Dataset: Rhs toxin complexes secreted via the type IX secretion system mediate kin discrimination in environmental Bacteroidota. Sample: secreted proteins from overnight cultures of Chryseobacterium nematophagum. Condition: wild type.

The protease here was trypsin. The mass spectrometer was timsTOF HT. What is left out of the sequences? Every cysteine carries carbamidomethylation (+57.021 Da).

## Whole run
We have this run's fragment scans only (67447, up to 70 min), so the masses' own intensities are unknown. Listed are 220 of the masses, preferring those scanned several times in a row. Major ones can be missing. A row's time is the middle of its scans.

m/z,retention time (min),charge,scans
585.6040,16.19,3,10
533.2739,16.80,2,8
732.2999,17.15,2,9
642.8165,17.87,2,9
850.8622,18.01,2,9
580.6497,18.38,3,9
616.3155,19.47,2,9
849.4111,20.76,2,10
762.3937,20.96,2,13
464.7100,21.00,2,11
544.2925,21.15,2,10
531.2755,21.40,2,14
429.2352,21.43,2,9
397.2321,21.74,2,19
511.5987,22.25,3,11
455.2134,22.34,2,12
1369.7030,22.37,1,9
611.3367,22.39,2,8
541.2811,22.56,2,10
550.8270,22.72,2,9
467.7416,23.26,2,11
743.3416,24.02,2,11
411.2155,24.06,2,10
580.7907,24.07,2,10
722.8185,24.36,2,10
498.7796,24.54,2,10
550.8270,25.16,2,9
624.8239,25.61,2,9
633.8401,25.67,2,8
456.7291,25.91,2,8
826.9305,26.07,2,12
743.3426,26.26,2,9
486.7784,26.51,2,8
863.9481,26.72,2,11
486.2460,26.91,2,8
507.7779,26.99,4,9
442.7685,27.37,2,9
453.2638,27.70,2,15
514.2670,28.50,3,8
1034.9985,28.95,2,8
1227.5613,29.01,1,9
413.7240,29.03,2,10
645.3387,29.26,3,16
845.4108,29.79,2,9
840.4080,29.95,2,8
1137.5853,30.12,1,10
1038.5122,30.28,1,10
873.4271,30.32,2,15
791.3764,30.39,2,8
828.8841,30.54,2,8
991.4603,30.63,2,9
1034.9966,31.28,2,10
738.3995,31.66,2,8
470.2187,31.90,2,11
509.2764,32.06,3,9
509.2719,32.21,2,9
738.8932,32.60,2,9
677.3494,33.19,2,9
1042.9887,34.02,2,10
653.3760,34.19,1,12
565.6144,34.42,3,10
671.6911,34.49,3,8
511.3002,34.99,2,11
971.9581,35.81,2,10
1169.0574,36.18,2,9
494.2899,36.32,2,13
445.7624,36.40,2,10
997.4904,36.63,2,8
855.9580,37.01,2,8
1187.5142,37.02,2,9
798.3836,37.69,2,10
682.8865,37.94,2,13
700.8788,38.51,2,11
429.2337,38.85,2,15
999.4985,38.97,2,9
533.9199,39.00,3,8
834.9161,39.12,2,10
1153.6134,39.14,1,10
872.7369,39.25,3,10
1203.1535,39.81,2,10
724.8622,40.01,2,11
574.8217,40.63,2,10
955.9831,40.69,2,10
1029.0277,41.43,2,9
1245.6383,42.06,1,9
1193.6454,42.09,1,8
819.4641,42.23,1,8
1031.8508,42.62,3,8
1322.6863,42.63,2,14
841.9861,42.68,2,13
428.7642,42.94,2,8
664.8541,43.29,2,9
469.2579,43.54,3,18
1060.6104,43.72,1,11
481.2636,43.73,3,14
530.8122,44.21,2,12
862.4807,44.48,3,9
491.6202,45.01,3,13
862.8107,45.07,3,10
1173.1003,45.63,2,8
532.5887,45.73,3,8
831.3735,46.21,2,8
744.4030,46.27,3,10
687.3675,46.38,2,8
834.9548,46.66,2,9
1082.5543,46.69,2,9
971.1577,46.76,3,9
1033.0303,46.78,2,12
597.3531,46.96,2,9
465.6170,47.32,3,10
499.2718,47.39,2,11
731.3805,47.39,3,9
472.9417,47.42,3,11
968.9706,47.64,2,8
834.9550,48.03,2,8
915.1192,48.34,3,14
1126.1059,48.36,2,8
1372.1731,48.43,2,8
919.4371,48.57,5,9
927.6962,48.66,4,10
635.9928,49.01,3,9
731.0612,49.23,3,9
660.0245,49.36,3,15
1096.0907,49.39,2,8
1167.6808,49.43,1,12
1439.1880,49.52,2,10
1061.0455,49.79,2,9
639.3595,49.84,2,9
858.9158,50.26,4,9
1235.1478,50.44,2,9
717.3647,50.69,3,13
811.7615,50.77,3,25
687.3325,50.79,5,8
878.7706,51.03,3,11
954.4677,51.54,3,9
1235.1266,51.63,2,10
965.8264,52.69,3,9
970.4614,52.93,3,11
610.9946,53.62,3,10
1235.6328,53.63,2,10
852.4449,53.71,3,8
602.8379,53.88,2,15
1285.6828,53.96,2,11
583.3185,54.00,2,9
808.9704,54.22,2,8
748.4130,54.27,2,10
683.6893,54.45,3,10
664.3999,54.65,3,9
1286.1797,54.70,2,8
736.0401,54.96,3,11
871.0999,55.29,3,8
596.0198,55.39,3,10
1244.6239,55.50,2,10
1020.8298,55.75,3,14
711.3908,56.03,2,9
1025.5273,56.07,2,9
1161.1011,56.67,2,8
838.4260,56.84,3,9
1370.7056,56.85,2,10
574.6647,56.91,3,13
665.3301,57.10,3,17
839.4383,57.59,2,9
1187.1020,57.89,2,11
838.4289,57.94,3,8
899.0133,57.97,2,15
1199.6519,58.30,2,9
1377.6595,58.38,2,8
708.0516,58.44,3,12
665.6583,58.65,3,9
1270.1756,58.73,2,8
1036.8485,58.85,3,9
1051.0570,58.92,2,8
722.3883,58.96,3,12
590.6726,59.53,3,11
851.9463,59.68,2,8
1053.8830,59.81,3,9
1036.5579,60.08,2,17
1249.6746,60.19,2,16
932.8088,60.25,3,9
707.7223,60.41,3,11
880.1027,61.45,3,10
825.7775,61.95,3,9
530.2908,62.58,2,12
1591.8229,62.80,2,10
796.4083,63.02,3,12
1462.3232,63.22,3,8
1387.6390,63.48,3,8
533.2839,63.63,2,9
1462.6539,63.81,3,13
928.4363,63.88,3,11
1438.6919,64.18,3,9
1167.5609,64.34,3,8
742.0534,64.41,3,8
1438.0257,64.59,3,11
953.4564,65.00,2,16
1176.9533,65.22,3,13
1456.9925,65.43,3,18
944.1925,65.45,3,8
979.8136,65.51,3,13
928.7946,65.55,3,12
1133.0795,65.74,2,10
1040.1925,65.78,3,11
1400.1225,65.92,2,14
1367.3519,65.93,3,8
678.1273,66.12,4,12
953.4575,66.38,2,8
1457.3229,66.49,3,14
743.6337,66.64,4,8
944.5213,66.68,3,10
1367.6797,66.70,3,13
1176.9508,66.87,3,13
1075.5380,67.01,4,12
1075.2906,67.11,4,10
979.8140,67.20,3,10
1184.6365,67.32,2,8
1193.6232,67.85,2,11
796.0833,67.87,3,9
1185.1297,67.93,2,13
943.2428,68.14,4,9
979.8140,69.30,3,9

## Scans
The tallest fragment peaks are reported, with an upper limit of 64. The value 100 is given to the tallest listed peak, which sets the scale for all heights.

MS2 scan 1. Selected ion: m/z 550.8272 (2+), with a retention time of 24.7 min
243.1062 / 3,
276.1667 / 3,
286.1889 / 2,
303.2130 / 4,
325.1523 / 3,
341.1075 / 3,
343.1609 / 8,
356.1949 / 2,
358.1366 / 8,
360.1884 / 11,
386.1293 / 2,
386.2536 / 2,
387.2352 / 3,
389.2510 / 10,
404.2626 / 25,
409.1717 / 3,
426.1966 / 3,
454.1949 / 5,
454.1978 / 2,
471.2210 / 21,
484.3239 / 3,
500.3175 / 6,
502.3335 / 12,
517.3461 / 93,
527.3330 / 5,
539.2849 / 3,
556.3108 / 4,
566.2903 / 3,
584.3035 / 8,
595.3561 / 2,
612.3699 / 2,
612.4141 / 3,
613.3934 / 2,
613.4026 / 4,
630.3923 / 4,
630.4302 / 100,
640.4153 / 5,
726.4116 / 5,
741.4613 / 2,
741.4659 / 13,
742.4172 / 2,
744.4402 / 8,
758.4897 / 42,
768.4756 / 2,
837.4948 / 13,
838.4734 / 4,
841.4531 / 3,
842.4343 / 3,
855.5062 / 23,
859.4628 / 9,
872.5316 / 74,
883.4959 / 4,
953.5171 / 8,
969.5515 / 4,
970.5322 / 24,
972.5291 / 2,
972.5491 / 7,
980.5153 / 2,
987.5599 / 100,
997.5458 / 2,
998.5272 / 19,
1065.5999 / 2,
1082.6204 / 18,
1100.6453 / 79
Match: IDNQIITRK 99%
Explained peaks: [(286.1889, "y2-NH3"), (303.2130, "y2"), (325.1523, "b3-H2O"), (343.1609, "b3"), (356.1949, "int. NQI"), (358.1366, "int. DNQ"), (386.2536, "y3-H2O"), (387.2352, "y3-NH3"), (404.2626, "y3"), (454.1949, "b4-NH3"), (471.2210, "b4"), (484.3239, "int. IITR"), (500.3175, "y4-NH3"), (517.3461, "y4"), (556.3108, "a5"), (566.2903, "b5-H2O"), (584.3035, "b5"), (612.4141, "y5-H2O"), (613.4026, "y5-NH3"), (630.4302, "y5"), (741.4613, "y6-NH3"), (758.4897, "y6"), (855.5062, "y7-NH3"), (872.5316, "y7"), (969.5515, "y8-H2O"), (970.5322, "y8-NH3"), (987.5599, "y8"), (1100.6453, "precursor")]

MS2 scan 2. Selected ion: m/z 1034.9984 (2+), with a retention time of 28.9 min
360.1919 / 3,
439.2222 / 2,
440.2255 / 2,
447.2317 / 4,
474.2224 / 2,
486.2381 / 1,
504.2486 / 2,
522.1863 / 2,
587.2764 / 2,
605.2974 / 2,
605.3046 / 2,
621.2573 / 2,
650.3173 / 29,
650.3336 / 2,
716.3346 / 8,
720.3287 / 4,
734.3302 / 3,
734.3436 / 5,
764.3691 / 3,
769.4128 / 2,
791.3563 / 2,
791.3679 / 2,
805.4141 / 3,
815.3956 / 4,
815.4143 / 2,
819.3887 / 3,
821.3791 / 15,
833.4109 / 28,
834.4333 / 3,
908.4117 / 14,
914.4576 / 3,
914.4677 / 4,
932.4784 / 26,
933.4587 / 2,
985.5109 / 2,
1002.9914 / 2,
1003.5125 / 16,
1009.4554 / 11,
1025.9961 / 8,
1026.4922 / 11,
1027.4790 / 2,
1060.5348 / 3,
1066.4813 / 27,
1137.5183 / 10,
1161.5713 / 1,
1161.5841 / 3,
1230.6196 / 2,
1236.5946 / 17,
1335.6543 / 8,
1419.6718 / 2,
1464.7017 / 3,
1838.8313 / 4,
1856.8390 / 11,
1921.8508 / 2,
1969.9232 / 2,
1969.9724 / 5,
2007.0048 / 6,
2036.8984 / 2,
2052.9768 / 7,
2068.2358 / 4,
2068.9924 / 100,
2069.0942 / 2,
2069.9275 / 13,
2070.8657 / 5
Match: VIM(ox)SGTEVVAGTSGNPNYEK 99%
Explained peaks: [(360.1919, "b3"), (439.2222, "y3"), (447.2317, "b4"), (486.2381, "b5-H2O"), (504.2486, "b5"), (605.2974, "b6"), (650.3173, "y5"), (716.3346, "b7-H2O"), (734.3436, "b7"), (769.4128, "b8-CH4SO"), (805.4141, "a8"), (815.3956, "b8-H2O"), (821.3791, "y7"), (833.4109, "b8"), (908.4117, "y8"), (914.4677, "b9-H2O"), (932.4784, "b9"), (985.5109, "b10-H2O"), (1003.5125, "b10"), (1009.4554, "y9"), (1025.9961, "precursor-H2O++"), (1026.4922, "precursor-NH3++"), (1060.5348, "b11"), (1066.4813, "y10"), (1137.5183, "y11"), (1161.5841, "b12"), (1230.6196, "b13-H2O"), (1236.5946, "y12"), (1335.6543, "y13"), (1419.6718, "b15"), (1464.7017, "y14"), (1838.8313, "y18-H2O"), (1856.8390, "y18"), (1969.9232, "y19"), (2068.9924, "precursor")]

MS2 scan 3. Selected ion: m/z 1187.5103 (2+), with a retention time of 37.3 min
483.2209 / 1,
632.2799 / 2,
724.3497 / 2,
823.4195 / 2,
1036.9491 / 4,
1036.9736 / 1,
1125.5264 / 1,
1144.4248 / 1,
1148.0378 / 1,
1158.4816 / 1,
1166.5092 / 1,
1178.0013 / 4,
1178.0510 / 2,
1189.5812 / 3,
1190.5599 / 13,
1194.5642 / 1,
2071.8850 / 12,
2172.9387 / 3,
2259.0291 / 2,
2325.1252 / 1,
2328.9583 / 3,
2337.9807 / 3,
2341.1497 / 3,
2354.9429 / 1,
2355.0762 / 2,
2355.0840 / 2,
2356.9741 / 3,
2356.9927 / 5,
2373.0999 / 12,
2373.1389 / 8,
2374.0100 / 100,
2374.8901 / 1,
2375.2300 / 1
Match: NSTPTMCEASTANGEVEDYAVK 90%
Explained peaks: [(483.2209, "b5-H2O"), (724.3497, "y6"), (823.4195, "y7"), (1194.5642, "y11"), (2071.8850, "y19"), (2172.9387, "y20"), (2374.0100, "precursor")]

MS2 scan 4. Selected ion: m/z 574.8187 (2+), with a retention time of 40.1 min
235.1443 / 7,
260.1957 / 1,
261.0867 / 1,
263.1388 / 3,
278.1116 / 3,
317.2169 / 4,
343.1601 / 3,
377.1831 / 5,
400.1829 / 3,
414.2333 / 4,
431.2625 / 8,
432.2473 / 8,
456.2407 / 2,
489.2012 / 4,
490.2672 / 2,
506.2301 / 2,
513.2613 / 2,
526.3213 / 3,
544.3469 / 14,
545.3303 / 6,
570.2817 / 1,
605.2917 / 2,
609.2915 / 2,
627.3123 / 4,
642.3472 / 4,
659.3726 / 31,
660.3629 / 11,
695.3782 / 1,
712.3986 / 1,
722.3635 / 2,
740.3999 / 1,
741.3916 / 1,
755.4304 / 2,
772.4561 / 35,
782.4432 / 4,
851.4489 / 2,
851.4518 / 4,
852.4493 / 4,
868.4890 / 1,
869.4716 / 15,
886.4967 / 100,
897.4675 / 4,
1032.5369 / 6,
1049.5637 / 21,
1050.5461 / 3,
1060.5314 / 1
Match: VYNLDINGLK 99%
Explained peaks: [(235.1443, "a2"), (260.1957, "y2"), (263.1388, "b2"), (278.1116, "int. YN"), (317.2169, "y3"), (343.1601, "int. NLD"), (377.1831, "b3"), (400.1829, "int. DING"), (414.2333, "y4-NH3"), (431.2625, "y4"), (490.2672, "b4"), (544.3469, "y5"), (605.2917, "b5"), (642.3472, "y6-NH3"), (659.3726, "y6"), (755.4304, "y7-NH3"), (772.4561, "y7"), (868.4890, "y8-H2O"), (869.4716, "y8-NH3"), (886.4967, "y8"), (1032.5369, "y9-NH3"), (1049.5637, "y9")]

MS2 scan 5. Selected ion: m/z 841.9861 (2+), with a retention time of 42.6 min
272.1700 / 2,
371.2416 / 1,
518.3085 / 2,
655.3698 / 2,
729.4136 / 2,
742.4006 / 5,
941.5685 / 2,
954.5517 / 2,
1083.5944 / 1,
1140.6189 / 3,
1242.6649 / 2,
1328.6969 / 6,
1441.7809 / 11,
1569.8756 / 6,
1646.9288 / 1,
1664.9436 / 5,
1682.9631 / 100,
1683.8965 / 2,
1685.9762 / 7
Match: IKLSTGELVSHFVPR 99%
Explained peaks: [(272.1700, "y2"), (371.2416, "y3"), (518.3085, "y4"), (655.3698, "y5"), (729.4136, "b7"), (742.4006, "y6"), (941.5685, "b9"), (954.5517, "y8"), (1083.5944, "y9"), (1140.6189, "y10"), (1328.6969, "y12"), (1441.7809, "y13"), (1569.8756, "y14"), (1682.9631, "precursor")]

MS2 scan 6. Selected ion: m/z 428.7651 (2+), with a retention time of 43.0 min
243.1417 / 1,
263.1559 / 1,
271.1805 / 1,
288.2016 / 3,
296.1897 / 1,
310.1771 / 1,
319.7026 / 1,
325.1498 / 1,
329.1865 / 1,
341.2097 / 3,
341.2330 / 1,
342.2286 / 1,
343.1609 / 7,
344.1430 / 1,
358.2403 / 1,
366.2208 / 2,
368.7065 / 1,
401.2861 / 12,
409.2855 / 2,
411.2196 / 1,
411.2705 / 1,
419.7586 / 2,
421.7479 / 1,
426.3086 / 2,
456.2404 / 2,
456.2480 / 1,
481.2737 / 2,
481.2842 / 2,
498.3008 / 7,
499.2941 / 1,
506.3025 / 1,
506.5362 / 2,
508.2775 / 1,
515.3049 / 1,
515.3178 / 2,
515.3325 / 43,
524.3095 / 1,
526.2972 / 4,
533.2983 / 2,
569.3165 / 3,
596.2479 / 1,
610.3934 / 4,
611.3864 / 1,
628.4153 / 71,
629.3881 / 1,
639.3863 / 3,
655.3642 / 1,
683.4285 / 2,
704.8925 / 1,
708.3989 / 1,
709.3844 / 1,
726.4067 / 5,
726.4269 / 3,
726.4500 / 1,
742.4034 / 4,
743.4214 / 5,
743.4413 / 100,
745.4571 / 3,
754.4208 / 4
Match: LDLNLIR 99%
Explained peaks: [(271.1805, "y2-NH3"), (288.2016, "y2"), (343.1609, "int. DLN"), (401.2861, "y3"), (419.7586, "precursor-H2O++"), (456.2480, "b4"), (498.3008, "y4-NH3"), (515.3325, "y4"), (611.3864, "y5-NH3"), (628.4153, "y5"), (726.4067, "y6-NH3"), (743.4413, "y6")]

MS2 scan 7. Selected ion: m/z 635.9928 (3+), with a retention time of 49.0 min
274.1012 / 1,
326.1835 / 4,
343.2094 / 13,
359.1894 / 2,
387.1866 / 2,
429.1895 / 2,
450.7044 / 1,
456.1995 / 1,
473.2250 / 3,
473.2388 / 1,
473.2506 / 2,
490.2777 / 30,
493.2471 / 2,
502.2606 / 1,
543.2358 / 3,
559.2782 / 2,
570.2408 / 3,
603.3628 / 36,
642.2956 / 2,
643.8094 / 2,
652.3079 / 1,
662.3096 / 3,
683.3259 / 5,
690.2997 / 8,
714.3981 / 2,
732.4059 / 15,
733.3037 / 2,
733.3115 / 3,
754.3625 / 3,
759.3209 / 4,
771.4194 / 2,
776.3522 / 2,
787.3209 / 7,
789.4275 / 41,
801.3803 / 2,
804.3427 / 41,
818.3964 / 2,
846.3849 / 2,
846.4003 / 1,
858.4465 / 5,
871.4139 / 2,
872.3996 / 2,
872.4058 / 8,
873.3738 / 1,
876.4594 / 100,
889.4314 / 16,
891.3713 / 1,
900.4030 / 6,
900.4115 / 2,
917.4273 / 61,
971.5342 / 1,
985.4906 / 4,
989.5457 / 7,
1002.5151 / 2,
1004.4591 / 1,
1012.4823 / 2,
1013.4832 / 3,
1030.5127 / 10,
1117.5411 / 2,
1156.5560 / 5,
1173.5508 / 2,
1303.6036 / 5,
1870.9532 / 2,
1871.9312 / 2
Match: AYGHNFNLLSGEIFPAR 99%
Explained peaks: [(326.1835, "y3-NH3"), (343.2094, "y3"), (387.1866, "int. LSGE"), (429.1895, "b4"), (450.7044, "b8-NH3++"), (456.1995, "int. GHNF"), (473.2506, "y4-NH3"), (490.2777, "y4"), (543.2358, "b5"), (559.2782, "b10++"), (603.3628, "y5"), (652.3079, "b12++"), (662.3096, "a6"), (690.2997, "b6"), (714.3981, "y6-H2O"), (732.4059, "y6"), (771.4194, "y7-H2O"), (776.3522, "a7"), (787.3209, "b7-NH3"), (789.4275, "y7"), (804.3427, "b7"), (858.4465, "y8-H2O"), (876.4594, "y8"), (889.4314, "a8"), (900.4030, "b8-NH3"), (917.4273, "b8"), (971.5342, "y9-H2O"), (989.5457, "y9"), (1002.5151, "a9"), (1013.4832, "b9-NH3"), (1030.5127, "b9"), (1117.5411, "b10"), (1156.5560, "b11-H2O"), (1303.6036, "b12")]

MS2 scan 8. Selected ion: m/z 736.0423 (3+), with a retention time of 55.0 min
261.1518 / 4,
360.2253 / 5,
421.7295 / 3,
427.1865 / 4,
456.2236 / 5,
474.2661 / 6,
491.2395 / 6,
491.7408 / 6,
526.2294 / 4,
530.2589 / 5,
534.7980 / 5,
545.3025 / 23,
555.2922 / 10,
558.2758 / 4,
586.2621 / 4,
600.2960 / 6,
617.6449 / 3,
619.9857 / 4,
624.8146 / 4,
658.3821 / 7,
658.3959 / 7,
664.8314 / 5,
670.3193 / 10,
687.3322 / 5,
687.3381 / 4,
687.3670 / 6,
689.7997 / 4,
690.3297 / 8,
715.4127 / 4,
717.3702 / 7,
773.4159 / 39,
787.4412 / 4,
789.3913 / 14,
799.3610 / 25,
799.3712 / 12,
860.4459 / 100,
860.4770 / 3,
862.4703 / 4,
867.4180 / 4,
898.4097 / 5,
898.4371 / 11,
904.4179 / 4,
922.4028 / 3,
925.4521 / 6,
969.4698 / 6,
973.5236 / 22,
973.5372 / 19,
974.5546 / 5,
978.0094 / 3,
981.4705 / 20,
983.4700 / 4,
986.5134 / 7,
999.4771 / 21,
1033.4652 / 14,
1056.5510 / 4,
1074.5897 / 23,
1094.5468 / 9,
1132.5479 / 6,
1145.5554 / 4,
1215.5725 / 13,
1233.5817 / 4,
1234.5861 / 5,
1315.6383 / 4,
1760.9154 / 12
Match: AYPNPFVDEVTISDIANVNK 99%
Explained peaks: [(261.1518, "y2"), (360.2253, "y3"), (421.7295, "y8-H2O++"), (456.2236, "int. PNPF"), (474.2661, "y4"), (526.2294, "b5-NH3"), (545.3025, "y5"), (555.2922, "int. PNPFV"), (658.3821, "y6"), (670.3193, "int. PNPFVD"), (687.3381, "int. PFVDEV"), (690.3297, "b6"), (773.4159, "y7"), (789.3913, "b7"), (860.4459, "y8"), (904.4179, "b8"), (973.5372, "y9"), (978.0094, "y18-NH3++"), (986.5134, "y18++"), (1033.4652, "b9"), (1056.5510, "y10-H2O"), (1074.5897, "y10"), (1132.5479, "b10"), (1215.5725, "b11-H2O"), (1233.5817, "b11"), (1234.5861, "b11 M+1"), (1760.9154, "y16")]

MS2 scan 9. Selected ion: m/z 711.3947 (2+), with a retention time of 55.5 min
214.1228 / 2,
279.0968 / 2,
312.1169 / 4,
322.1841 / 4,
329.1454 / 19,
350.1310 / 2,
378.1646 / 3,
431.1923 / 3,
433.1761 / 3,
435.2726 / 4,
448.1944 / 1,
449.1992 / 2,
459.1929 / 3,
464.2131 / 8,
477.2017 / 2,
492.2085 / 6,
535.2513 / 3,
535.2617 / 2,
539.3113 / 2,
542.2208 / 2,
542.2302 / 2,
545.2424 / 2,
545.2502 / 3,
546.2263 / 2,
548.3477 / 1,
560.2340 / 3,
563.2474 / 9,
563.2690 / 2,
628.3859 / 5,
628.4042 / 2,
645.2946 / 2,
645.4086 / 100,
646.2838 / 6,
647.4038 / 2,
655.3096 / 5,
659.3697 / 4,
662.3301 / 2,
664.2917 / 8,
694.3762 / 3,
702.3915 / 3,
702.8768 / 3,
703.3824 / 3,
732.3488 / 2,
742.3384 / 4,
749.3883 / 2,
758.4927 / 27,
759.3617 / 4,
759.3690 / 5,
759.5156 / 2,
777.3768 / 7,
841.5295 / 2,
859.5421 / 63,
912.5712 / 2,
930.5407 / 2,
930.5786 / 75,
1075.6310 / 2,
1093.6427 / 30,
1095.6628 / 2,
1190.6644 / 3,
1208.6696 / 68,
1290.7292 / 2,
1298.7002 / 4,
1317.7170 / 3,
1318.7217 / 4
Match: NVDYATLPIIFR 99%
Explained peaks: [(279.0968, "int. DY"), (312.1169, "b3-NH3"), (322.1841, "y2"), (329.1454, "b3"), (378.1646, "int. VDY"), (435.2726, "y3"), (464.2131, "a4"), (492.2085, "b4"), (535.2513, "a5"), (545.2424, "b5-H2O"), (546.2263, "b5-NH3"), (563.2474, "b5"), (628.3859, "y5-NH3"), (645.4086, "y5"), (646.2838, "b6-H2O"), (664.2917, "b6"), (702.3915, "precursor-H2O++"), (702.8768, "precursor-NH3++"), (703.3824, "precursor-NH3++ M+1"), (749.3883, "a7"), (758.4927, "y6"), (759.3690, "b7-H2O"), (777.3768, "b7"), (841.5295, "y7-H2O"), (859.5421, "y7"), (912.5712, "y8-H2O"), (930.5786, "y8"), (1075.6310, "y9-H2O"), (1093.6427, "y9"), (1190.6644, "y10-H2O"), (1208.6696, "y10")]

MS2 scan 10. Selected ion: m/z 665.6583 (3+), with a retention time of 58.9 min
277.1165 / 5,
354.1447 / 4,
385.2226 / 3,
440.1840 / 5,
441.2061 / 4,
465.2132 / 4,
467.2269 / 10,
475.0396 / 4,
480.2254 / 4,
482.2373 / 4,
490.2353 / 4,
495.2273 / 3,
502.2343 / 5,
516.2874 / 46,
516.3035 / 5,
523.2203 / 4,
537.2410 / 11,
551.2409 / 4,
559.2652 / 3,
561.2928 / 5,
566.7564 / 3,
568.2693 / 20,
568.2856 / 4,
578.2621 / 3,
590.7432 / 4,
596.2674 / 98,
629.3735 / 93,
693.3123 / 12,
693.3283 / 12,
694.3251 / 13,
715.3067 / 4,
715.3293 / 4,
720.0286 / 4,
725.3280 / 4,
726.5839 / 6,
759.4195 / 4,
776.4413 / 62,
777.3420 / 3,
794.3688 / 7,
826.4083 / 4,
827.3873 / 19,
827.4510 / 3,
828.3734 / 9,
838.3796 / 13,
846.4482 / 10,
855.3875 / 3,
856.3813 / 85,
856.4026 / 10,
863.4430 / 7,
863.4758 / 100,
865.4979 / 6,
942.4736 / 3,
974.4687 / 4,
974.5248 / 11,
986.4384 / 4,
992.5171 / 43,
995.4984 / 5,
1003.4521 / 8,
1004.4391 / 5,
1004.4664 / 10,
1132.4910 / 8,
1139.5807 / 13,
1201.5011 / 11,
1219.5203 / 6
Match: THN(deam)LEPYFESFINNLR 95%
Explained peaks: [(277.1165, "int. FE"), (354.1447, "b3"), (385.2226, "y3-NH3"), (440.1840, "int. YFE"), (467.2269, "b4"), (502.2343, "b8++"), (516.2874, "y4"), (561.2928, "y9-H2O++"), (566.7564, "b9++"), (568.2693, "a5"), (578.2621, "b5-H2O"), (596.2674, "b5"), (629.3735, "y5"), (693.3123, "b6"), (759.4195, "y6-NH3"), (776.4413, "y6"), (838.3796, "b7-H2O"), (846.4482, "y7-NH3"), (856.3813, "b7"), (863.4758, "y7"), (986.4384, "b8-NH3"), (992.5171, "y8"), (1003.4521, "b8"), (1132.4910, "b9"), (1139.5807, "y9"), (1201.5011, "b10-H2O"), (1219.5203, "b10")]

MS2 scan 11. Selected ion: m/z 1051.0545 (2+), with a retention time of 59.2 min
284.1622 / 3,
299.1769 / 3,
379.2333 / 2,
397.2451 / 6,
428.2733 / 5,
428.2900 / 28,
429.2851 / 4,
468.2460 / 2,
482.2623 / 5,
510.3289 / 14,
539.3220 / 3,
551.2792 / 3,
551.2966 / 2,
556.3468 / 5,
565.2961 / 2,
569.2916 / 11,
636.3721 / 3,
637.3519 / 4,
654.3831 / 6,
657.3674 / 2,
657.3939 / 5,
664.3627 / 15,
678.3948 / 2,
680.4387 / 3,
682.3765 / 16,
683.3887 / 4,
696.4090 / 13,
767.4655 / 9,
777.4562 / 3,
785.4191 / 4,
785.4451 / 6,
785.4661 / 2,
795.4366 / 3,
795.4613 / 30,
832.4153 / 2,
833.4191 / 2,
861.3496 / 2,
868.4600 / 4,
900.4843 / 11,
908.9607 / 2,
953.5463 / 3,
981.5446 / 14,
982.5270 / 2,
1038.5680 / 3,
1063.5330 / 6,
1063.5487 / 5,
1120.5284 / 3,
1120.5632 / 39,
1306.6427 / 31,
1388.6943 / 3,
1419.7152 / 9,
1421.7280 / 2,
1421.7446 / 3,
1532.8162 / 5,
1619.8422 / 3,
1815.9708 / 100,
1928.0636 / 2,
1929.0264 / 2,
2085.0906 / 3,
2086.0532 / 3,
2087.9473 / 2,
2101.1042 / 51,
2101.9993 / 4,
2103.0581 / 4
Match: DGIPVSLIWGYDQTQPIAK 99%
Explained peaks: [(284.1622, "int. PVS"), (397.2451, "int. IPVS"), (428.2900, "y4"), (482.2623, "b5"), (510.3289, "int. PVSLI"), (539.3220, "y5-NH3"), (551.2792, "b6-H2O"), (556.3468, "y5"), (569.2916, "b6"), (654.3831, "a7"), (657.3939, "y6"), (664.3627, "b7-H2O"), (682.3765, "b7"), (696.4090, "int. PVSLIW"), (767.4655, "a8"), (777.4562, "b8-H2O"), (785.4451, "y7"), (795.4613, "b8"), (900.4843, "y8"), (953.5463, "a9"), (981.5446, "b9"), (1038.5680, "b10"), (1063.5487, "y9"), (1120.5632, "y10"), (1306.6427, "y11"), (1419.7152, "y12"), (1532.8162, "y13"), (1619.8422, "y14"), (1815.9708, "y16"), (1929.0264, "y17"), (2101.1042, "precursor")]

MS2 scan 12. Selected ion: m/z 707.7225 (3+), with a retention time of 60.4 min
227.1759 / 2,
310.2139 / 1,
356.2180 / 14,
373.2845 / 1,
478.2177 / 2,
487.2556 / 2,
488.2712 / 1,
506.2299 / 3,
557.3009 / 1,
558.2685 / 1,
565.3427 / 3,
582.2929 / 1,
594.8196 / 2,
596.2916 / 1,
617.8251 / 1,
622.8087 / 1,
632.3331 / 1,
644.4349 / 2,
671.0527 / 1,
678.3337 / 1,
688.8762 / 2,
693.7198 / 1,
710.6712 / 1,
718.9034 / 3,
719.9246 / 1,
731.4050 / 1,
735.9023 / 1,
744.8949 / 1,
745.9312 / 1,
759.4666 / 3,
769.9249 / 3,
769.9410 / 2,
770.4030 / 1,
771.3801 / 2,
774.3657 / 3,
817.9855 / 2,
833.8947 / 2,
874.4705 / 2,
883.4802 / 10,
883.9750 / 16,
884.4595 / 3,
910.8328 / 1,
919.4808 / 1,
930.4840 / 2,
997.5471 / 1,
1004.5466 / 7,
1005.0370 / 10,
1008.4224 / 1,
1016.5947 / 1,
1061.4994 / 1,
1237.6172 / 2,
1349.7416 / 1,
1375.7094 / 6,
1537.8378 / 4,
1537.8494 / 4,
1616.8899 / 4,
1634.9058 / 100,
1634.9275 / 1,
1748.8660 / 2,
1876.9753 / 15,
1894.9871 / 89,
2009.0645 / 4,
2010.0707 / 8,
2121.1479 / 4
Match: IIEMPTSGYIEKDLSAILK 99%
Explained peaks: [(227.1759, "b2"), (356.2180, "b3"), (373.2845, "y3"), (487.2556, "b4"), (565.3427, "y10++"), (632.3331, "y17+++"), (644.4349, "y6"), (718.9034, "y13++"), (759.4666, "y7"), (874.4705, "y16-H2O++"), (883.4802, "y16++"), (883.9750, "y16++ M+1"), (1004.5466, "y18++"), (1016.5947, "y9"), (1349.7416, "y12"), (1537.8494, "y14"), (1616.8899, "y15-H2O"), (1634.9058, "y15"), (1748.8660, "b16"), (1876.9753, "y17-H2O"), (1894.9871, "y17"), (2121.1479, "precursor")]

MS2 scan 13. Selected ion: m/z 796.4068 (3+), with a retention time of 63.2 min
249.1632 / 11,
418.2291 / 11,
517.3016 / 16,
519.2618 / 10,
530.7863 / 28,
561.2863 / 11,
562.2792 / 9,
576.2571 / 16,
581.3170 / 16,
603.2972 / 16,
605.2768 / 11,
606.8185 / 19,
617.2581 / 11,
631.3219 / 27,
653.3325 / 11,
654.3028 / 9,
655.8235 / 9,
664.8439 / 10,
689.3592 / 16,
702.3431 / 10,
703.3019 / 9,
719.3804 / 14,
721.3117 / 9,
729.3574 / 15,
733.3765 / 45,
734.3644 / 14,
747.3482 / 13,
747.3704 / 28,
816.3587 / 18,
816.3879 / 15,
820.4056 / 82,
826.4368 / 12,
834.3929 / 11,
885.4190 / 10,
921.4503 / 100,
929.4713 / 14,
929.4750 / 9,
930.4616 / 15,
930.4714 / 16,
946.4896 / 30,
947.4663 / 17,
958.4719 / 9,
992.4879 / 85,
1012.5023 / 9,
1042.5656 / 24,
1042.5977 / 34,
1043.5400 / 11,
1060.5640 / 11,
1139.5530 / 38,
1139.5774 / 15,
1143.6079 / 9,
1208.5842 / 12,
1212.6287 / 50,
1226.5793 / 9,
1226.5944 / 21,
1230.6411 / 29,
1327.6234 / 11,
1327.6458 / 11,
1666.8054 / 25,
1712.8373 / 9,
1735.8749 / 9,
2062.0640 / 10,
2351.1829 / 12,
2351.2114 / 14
Match: IYDANGLSLLTSFATSTDVAEAK 99%
Explained peaks: [(249.1632, "a2"), (418.2291, "y4"), (517.3016, "y5"), (561.2863, "y11-H2O++"), (605.2768, "y12-NH3++"), (617.2581, "b6-NH3"), (729.3574, "b7-H2O"), (733.3765, "y7"), (747.3704, "b7"), (816.3879, "b8-H2O"), (820.4056, "y8"), (834.3929, "b8"), (921.4503, "y9"), (929.4713, "b9-H2O"), (930.4616, "b9-NH3"), (930.4714, "b9-H2O M+1"), (947.4663, "b9"), (992.4879, "y10"), (1042.5656, "b10-H2O"), (1043.5400, "b10-NH3"), (1060.5640, "b10"), (1139.5530, "y11"), (1143.6079, "b11-H2O"), (1208.5842, "y12-H2O"), (1226.5944, "y12"), (1230.6411, "b12-H2O"), (1327.6458, "y13")]

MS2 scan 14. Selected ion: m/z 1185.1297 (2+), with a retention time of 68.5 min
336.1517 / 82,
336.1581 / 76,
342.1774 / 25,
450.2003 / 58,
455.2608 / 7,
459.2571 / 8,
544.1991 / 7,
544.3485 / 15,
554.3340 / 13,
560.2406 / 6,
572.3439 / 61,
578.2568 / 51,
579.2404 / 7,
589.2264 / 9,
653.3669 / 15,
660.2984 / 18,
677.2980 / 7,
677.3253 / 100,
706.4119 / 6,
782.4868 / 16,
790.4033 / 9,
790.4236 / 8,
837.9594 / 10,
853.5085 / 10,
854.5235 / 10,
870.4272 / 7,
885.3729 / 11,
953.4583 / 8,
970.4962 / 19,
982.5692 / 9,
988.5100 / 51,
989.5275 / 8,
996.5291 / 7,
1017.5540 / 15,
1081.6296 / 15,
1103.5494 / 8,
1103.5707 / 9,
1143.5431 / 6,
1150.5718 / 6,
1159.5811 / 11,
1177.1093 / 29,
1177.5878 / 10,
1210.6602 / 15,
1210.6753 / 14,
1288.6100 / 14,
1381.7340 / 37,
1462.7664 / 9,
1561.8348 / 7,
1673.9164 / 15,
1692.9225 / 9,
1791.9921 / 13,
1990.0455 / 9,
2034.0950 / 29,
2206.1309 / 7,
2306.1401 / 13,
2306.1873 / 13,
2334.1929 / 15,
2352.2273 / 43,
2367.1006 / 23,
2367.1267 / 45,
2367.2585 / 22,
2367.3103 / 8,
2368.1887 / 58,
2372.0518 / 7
Match: FTLPIPLAEVQ(deam)GNPTIVQNPGY 98%
Explained peaks: [(336.1581, "y3"), (342.1774, "int. VQN"), (450.2003, "y4"), (455.2608, "int. IVQN"), (459.2571, "b4"), (544.3485, "a5"), (554.3340, "b5-H2O"), (572.3439, "b5"), (578.2568, "y5"), (660.2984, "y6-NH3"), (677.3253, "y6"), (782.4868, "b7"), (790.4033, "y7"), (853.5085, "b8"), (970.4962, "y9-H2O"), (982.5692, "b9"), (988.5100, "y9"), (1081.6296, "b10"), (1159.5811, "y11"), (1210.6753, "b11"), (1288.6100, "y12"), (1381.7340, "b13"), (1561.8348, "b15-H2O"), (1692.9225, "b16"), (1791.9921, "b17"), (1990.0455, "y19-H2O"), (2034.0950, "b19")]

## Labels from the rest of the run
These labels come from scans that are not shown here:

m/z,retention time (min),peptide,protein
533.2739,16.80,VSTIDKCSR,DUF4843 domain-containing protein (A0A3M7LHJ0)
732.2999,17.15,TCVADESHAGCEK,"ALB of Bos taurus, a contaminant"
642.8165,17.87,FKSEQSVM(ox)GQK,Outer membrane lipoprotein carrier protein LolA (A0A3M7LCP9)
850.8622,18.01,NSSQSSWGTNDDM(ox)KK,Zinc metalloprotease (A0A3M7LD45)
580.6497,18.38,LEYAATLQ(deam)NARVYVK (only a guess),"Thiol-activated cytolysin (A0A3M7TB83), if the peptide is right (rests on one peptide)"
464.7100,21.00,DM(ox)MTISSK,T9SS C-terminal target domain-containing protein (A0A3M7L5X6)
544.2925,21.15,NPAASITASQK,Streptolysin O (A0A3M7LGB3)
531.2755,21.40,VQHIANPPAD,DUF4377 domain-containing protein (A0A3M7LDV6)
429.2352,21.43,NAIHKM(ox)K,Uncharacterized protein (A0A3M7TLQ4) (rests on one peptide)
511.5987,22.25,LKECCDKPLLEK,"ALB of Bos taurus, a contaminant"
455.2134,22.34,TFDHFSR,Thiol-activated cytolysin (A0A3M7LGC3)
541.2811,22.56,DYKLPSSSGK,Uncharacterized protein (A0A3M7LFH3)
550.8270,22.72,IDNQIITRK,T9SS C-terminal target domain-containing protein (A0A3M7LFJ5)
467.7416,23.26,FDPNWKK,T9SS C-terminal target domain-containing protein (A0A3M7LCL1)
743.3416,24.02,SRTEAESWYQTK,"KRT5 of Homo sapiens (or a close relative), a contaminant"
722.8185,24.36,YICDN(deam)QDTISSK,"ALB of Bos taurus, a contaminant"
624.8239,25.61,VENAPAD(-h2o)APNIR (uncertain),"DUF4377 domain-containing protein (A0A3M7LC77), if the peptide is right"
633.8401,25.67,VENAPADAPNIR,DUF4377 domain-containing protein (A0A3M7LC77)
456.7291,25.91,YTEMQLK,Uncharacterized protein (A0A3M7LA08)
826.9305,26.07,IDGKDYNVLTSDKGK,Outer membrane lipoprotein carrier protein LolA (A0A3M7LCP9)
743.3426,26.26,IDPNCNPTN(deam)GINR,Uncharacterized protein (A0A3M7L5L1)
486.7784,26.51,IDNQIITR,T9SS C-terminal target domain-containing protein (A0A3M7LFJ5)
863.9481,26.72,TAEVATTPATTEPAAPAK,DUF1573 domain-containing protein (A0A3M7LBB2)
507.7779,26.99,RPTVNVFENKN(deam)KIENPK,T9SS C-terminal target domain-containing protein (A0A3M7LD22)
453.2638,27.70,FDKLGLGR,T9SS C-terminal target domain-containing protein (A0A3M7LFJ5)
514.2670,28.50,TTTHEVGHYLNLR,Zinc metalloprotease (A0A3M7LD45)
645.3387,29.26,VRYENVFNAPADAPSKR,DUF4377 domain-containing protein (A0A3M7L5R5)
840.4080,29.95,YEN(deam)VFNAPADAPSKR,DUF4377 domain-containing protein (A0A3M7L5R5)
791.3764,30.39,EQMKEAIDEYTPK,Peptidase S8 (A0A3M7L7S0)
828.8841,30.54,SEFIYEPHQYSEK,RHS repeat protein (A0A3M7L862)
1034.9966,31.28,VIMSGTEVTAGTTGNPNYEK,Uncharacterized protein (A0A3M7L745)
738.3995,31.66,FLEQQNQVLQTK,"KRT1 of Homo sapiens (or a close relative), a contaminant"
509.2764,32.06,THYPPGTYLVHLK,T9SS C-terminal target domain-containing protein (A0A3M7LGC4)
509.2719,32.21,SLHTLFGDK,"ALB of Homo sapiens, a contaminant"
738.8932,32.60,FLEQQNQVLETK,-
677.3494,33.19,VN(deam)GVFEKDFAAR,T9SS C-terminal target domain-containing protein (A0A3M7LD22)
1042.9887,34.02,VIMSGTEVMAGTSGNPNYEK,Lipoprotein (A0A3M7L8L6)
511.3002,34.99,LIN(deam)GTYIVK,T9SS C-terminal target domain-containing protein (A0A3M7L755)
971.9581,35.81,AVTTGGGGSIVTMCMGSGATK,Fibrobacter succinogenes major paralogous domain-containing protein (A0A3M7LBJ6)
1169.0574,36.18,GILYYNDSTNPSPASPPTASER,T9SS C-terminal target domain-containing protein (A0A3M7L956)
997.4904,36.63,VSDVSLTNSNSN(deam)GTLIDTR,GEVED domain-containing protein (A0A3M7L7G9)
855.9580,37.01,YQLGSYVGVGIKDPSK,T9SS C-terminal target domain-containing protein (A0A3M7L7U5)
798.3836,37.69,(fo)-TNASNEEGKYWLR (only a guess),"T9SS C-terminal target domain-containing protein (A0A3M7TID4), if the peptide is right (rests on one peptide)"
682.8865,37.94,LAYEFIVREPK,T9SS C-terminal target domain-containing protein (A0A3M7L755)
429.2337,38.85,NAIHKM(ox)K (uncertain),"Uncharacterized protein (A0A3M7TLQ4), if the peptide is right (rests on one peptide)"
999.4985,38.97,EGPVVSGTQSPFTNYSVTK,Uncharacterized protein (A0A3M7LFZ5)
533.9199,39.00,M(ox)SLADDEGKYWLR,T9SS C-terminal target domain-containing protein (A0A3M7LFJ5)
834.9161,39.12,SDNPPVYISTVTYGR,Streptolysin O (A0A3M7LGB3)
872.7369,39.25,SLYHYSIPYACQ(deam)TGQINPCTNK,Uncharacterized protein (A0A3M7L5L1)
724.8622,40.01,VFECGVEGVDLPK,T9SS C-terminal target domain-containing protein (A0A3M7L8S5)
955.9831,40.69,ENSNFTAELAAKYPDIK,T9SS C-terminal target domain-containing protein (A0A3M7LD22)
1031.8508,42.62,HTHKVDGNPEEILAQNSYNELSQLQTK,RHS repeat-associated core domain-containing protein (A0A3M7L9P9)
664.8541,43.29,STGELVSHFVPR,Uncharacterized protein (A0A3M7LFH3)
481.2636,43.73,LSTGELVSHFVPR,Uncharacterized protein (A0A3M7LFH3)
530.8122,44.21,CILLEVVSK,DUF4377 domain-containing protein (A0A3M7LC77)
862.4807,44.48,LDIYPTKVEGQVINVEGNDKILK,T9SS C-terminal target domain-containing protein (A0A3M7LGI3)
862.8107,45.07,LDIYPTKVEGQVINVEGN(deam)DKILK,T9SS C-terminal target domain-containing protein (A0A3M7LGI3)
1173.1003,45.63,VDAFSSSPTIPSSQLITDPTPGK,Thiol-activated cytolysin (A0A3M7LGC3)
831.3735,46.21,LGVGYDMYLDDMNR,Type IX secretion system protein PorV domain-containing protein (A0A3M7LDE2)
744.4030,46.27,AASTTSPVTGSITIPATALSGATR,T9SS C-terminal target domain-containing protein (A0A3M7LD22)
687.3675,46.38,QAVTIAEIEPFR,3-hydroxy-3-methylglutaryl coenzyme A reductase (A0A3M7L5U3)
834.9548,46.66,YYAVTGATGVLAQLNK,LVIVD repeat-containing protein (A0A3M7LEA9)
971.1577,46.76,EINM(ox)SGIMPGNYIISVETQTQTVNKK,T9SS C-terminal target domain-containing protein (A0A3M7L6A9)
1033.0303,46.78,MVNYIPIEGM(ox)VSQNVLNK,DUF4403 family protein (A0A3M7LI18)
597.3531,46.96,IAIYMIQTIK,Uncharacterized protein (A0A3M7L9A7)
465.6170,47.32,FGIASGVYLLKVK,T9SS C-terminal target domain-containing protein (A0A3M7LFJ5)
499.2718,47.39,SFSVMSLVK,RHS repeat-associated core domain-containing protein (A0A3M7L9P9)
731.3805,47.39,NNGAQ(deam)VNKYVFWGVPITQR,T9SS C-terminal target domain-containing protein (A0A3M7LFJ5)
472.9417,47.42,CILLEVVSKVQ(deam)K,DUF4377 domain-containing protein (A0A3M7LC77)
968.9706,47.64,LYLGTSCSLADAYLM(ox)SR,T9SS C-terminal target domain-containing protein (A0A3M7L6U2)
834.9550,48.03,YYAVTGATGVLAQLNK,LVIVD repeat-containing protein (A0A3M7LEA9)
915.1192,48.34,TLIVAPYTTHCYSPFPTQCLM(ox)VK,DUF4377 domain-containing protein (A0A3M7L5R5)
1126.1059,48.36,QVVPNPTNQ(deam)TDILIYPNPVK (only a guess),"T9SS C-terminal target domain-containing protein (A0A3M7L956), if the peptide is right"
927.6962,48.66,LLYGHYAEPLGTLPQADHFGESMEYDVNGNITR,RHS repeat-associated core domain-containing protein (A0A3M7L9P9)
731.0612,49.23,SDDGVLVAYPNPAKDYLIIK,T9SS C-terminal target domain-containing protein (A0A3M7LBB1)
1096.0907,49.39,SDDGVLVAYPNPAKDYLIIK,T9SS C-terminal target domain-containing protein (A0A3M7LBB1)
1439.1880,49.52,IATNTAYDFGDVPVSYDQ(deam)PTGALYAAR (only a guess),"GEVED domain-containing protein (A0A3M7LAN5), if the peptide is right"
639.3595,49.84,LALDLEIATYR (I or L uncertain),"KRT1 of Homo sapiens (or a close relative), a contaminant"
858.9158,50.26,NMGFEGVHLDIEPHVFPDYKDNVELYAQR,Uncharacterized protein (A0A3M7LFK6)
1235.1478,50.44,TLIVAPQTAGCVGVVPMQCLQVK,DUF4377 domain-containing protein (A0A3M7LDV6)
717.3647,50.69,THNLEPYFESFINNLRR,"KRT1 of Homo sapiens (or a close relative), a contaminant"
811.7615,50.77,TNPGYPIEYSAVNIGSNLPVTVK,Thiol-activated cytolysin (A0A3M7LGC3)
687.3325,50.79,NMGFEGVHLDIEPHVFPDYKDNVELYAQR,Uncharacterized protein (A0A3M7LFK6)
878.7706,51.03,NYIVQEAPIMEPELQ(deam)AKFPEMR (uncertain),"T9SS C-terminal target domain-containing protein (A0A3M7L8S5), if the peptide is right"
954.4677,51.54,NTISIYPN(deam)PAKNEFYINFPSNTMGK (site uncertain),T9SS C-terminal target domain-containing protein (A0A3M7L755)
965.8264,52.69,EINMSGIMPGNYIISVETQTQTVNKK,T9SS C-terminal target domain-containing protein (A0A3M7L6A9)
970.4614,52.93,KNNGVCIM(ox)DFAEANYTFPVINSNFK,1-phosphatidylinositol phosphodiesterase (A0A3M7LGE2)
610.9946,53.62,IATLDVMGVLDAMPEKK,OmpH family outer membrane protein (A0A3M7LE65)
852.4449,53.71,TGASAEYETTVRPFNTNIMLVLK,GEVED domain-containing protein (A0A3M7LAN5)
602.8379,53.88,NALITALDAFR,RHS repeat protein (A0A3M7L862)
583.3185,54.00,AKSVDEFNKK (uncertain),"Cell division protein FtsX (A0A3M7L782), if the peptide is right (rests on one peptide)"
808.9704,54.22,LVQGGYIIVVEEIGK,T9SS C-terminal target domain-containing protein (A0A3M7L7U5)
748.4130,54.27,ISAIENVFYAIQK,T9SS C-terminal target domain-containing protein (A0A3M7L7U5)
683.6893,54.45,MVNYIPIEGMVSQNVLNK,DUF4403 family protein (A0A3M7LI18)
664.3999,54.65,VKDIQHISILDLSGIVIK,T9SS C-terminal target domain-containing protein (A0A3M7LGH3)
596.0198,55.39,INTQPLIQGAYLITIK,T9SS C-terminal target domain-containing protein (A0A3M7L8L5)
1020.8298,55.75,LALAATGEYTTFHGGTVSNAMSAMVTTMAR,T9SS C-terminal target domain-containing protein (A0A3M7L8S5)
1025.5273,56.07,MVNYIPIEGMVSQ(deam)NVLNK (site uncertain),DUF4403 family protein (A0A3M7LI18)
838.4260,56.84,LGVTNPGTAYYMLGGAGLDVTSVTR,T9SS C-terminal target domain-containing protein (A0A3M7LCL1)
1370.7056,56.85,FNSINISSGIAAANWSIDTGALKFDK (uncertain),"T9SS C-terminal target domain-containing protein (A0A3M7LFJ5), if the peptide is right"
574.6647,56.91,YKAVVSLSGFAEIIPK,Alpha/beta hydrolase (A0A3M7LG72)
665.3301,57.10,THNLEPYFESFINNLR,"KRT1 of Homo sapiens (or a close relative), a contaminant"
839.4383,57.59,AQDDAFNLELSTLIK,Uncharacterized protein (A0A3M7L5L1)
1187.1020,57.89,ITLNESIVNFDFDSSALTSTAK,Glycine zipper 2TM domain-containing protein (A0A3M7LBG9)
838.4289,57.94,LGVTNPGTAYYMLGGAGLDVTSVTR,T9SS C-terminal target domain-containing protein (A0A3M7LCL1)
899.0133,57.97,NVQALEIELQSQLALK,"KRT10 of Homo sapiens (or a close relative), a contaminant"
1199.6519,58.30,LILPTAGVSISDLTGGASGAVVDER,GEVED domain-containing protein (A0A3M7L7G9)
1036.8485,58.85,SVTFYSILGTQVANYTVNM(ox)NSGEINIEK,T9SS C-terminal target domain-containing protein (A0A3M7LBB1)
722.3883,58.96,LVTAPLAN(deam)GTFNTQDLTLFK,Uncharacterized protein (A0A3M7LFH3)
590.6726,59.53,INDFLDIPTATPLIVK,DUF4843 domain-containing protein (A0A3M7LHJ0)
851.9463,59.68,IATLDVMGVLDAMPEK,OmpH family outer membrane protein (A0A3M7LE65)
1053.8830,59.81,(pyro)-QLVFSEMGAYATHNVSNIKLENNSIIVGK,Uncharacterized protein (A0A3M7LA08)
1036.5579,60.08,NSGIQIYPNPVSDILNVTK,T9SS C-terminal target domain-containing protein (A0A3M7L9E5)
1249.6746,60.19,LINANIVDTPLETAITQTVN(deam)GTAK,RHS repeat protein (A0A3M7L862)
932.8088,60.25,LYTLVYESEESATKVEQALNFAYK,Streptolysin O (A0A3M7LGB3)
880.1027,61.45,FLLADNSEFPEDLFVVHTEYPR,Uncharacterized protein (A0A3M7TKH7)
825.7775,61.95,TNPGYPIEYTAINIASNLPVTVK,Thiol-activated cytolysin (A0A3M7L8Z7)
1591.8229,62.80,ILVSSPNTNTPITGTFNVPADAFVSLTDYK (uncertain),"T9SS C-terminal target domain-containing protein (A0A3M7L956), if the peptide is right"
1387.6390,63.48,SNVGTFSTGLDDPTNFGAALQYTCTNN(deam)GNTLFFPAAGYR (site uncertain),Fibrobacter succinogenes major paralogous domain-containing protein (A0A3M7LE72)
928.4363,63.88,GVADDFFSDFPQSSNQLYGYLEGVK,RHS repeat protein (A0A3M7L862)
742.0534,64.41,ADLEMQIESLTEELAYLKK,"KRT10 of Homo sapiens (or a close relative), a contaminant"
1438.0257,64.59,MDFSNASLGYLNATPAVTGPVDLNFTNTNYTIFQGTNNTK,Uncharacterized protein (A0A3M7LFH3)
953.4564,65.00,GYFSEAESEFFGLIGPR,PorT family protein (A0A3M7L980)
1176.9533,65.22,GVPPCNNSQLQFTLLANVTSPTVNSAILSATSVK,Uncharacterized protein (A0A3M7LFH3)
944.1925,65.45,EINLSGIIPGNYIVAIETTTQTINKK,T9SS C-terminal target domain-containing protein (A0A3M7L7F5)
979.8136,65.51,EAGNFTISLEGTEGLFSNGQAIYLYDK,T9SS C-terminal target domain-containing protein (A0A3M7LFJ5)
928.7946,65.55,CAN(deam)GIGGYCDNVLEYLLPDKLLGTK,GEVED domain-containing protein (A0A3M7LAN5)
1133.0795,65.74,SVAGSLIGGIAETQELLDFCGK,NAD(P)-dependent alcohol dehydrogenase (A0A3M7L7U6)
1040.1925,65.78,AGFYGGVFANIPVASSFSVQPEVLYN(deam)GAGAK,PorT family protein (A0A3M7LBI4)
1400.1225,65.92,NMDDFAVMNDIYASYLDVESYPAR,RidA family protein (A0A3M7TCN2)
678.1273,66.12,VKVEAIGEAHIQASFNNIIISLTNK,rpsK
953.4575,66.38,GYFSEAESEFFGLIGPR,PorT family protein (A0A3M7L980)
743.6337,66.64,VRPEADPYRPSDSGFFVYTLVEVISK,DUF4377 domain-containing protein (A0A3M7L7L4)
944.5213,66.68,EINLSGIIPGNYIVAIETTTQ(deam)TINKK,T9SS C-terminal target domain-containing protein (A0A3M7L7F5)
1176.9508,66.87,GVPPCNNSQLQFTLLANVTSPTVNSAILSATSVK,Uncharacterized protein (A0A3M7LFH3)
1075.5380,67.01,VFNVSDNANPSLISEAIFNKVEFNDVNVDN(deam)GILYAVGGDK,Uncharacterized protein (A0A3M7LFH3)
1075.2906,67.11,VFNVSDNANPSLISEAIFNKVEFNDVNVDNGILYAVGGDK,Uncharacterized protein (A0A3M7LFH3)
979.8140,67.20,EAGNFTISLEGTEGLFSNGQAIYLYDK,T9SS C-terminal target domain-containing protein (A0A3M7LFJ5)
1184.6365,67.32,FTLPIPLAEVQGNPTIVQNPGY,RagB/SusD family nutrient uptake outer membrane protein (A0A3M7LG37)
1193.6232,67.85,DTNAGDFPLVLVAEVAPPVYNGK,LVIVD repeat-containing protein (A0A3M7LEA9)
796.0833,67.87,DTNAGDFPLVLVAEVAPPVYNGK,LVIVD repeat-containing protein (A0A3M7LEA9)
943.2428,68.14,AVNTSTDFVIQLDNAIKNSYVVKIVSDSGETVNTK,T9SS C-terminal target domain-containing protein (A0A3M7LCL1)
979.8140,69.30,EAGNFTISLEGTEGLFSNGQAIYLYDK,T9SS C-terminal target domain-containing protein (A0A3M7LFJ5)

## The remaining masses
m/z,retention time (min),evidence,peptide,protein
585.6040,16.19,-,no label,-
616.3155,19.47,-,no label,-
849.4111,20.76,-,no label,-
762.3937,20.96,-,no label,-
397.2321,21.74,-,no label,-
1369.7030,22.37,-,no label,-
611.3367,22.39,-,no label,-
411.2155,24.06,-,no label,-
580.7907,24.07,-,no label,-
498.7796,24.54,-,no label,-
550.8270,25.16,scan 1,IDNQIITRK,T9SS C-terminal target domain-containing protein (A0A3M7LFJ5)
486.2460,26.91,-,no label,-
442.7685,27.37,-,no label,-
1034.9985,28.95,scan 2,VIM(ox)SGTEVVAGTSGNPNYEK,Uncharacterized protein (A0A3M7L9A7)
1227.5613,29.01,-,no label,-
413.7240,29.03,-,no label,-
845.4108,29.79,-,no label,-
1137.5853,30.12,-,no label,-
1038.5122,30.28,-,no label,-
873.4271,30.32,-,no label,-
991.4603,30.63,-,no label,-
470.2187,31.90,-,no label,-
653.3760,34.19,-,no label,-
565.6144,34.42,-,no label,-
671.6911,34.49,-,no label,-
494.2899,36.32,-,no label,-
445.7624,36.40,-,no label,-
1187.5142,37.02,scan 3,NSTPTMCEASTANGEVEDYAVK,T9SS C-terminal target domain-containing protein (A0A3M7L956)
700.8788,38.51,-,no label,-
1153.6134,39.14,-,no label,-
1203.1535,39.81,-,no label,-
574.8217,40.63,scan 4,VYNLDINGLK,T9SS C-terminal target domain-containing protein (A0A3M7LD22)
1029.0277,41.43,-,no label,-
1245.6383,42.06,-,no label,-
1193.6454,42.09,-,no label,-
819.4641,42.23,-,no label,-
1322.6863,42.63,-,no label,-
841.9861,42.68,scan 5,IKLSTGELVSHFVPR,Uncharacterized protein (A0A3M7LFH3)
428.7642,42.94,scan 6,LDLNLIR,T9SS C-terminal target domain-containing protein (A0A3M7L7U5)
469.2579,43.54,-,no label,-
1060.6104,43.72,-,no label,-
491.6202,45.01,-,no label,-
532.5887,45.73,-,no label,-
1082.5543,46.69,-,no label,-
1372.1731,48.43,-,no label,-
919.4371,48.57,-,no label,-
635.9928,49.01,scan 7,AYGHNFNLLSGEIFPAR,Fibrobacter succinogenes major paralogous domain-containing protein (A0A3M7LB12)
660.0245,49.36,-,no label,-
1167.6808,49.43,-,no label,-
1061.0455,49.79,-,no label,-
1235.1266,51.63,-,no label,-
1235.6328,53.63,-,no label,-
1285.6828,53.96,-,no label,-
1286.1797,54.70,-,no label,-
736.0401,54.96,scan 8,AYPNPFVDEVTISDIANVNK,T9SS C-terminal target domain-containing protein (A0A3M7L789)
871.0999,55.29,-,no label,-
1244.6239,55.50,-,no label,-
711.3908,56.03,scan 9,NVDYATLPIIFR,Thiol-activated cytolysin (A0A3M7L8Z7)
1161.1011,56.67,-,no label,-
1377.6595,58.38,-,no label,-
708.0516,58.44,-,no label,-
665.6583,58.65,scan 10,THN(deam)LEPYFESFINNLR,"KRT1 of Homo sapiens (or a close relative), a contaminant"
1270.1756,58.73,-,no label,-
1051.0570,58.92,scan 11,DGIPVSLIWGYDQTQPIAK,RHS repeat protein (A0A3M7L862)
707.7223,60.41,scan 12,IIEMPTSGYIEKDLSAILK,Thioredoxin (A0A3M7LDF9)
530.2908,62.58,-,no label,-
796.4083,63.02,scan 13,IYDANGLSLLTSFATSTDVAEAK,LVIVD repeat-containing protein (A0A3M7LEA9)
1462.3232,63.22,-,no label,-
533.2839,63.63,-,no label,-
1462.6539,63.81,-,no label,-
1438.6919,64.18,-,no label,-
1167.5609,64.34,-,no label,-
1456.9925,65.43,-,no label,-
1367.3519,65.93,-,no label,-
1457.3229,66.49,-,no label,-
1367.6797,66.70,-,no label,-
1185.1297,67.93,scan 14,FTLPIPLAEVQ(deam)GNPTIVQNPGY,RagB/SusD family nutrient uptake outer membrane protein (A0A3M7LG37)

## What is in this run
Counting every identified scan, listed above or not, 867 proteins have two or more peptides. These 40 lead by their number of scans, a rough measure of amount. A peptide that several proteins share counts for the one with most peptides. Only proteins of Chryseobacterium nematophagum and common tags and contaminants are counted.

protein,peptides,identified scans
"T9SS C-terminal target domain-containing protein (D1632_04965, A0A3M7LFJ5)",178,3905
"T9SS C-terminal target domain-containing protein (D1632_11050, A0A3M7LD22)",136,1994
"DUF4377 domain-containing protein (D1632_09285, A0A3M7LDV6)",58,1784
"T9SS C-terminal target domain-containing protein (D1632_04700, A0A3M7LCL1)",76,1722
"Uncharacterized protein (D1632_05035, A0A3M7LFH3)",81,1622
"T9SS C-terminal target domain-containing protein (D1632_00030, A0A3M7LGI3)",74,787
"T9SS C-terminal target domain-containing protein (D1632_16740, A0A3M7L8S5)",78,733
"Elongation factor Tu (tuf, A0A3M7L765)",32,727
"DUF4403 family protein (D1632_02545, A0A3M7LI18)",63,682
"DUF4377 domain-containing protein (D1632_13640, A0A3M7LC77)",36,622
"RHS repeat-associated core domain-containing protein (D1632_15395, A0A3M7L9P9)",155,619
"1-phosphatidylinositol phosphodiesterase (D1632_04085, A0A3M7LGE2)",59,582
"GEVED domain-containing protein (D1632_15945, A0A3M7LAN5)",81,536
"Keratin, type II cytoskeletal 1 (KRT1, P04264, Homo sapiens), a common contaminant",76,528
"DUF1573 domain-containing protein (D1632_06425, A0A3M7LBB2)",39,483
"T9SS C-terminal target domain-containing protein (D1632_17425, A0A3M7L956)",45,466
"RHS repeat protein (D1632_15390, A0A3M7L862)",103,394
"DUF4377 domain-containing protein (D1632_17330, A0A3M7L5R5)",27,392
"DUF4843 domain-containing protein (D1632_03605, A0A3M7LHJ0)",25,368
"T9SS C-terminal target domain-containing protein (D1632_17685, A0A3M7L5X6)",32,362
"Thiol-activated cytolysin (D1632_04110, A0A3M7LGC3)",52,351
"Keratin, type I cytoskeletal 9 (KRT9, P35527, Homo sapiens), a common contaminant",53,336
"Streptolysin O (D1632_04105, A0A3M7LGB3)",57,330
"Uncharacterized protein (D1632_15940, A0A3M7LA08)",35,311
"Alpha/beta hydrolase (D1632_03905, A0A3M7LG72)",33,299
"T9SS C-terminal target domain-containing protein (D1632_13320, A0A3M7L755)",72,298
"T9SS C-terminal target domain-containing protein (D1632_13610, A0A3M7L9H3)",29,292
"Uncharacterized protein (D1632_11715, A0A3M7L8K2)",53,267
"T9SS C-terminal target domain-containing protein (D1632_10965, A0A3M7LF37)",57,253
"T9SS C-terminal target domain-containing protein (D1632_11970, A0A3M7L6I6)",23,251
"Outer membrane lipoprotein carrier protein LolA (D1632_06185, A0A3M7LCP9)",35,241
"Keratin, type I cytoskeletal 10 (KRT10, P13645, Homo sapiens), a common contaminant",46,239
"Albumin (ALB, P02769, Bos taurus), a common contaminant",57,225
"LVIVD repeat-containing protein (D1632_05215, A0A3M7LEA9)",19,212
"T9SS C-terminal target domain-containing protein (D1632_13480, A0A3M7L7M7)",43,199
"Uncharacterized protein (D1632_06705, A0A3M7L999)",16,192
"Zinc metalloprotease (D1632_04510, A0A3M7LD45)",31,183
"Fibrobacter succinogenes major paralogous domain-containing protein (D1632_03365, A0A3M7LE72)",16,172
"Chaperone protein DnaK (dnaK, A0A3M7LBM4)",54,171
"Uncharacterized protein (D1632_17050, A0A3M7L5L1)",31,163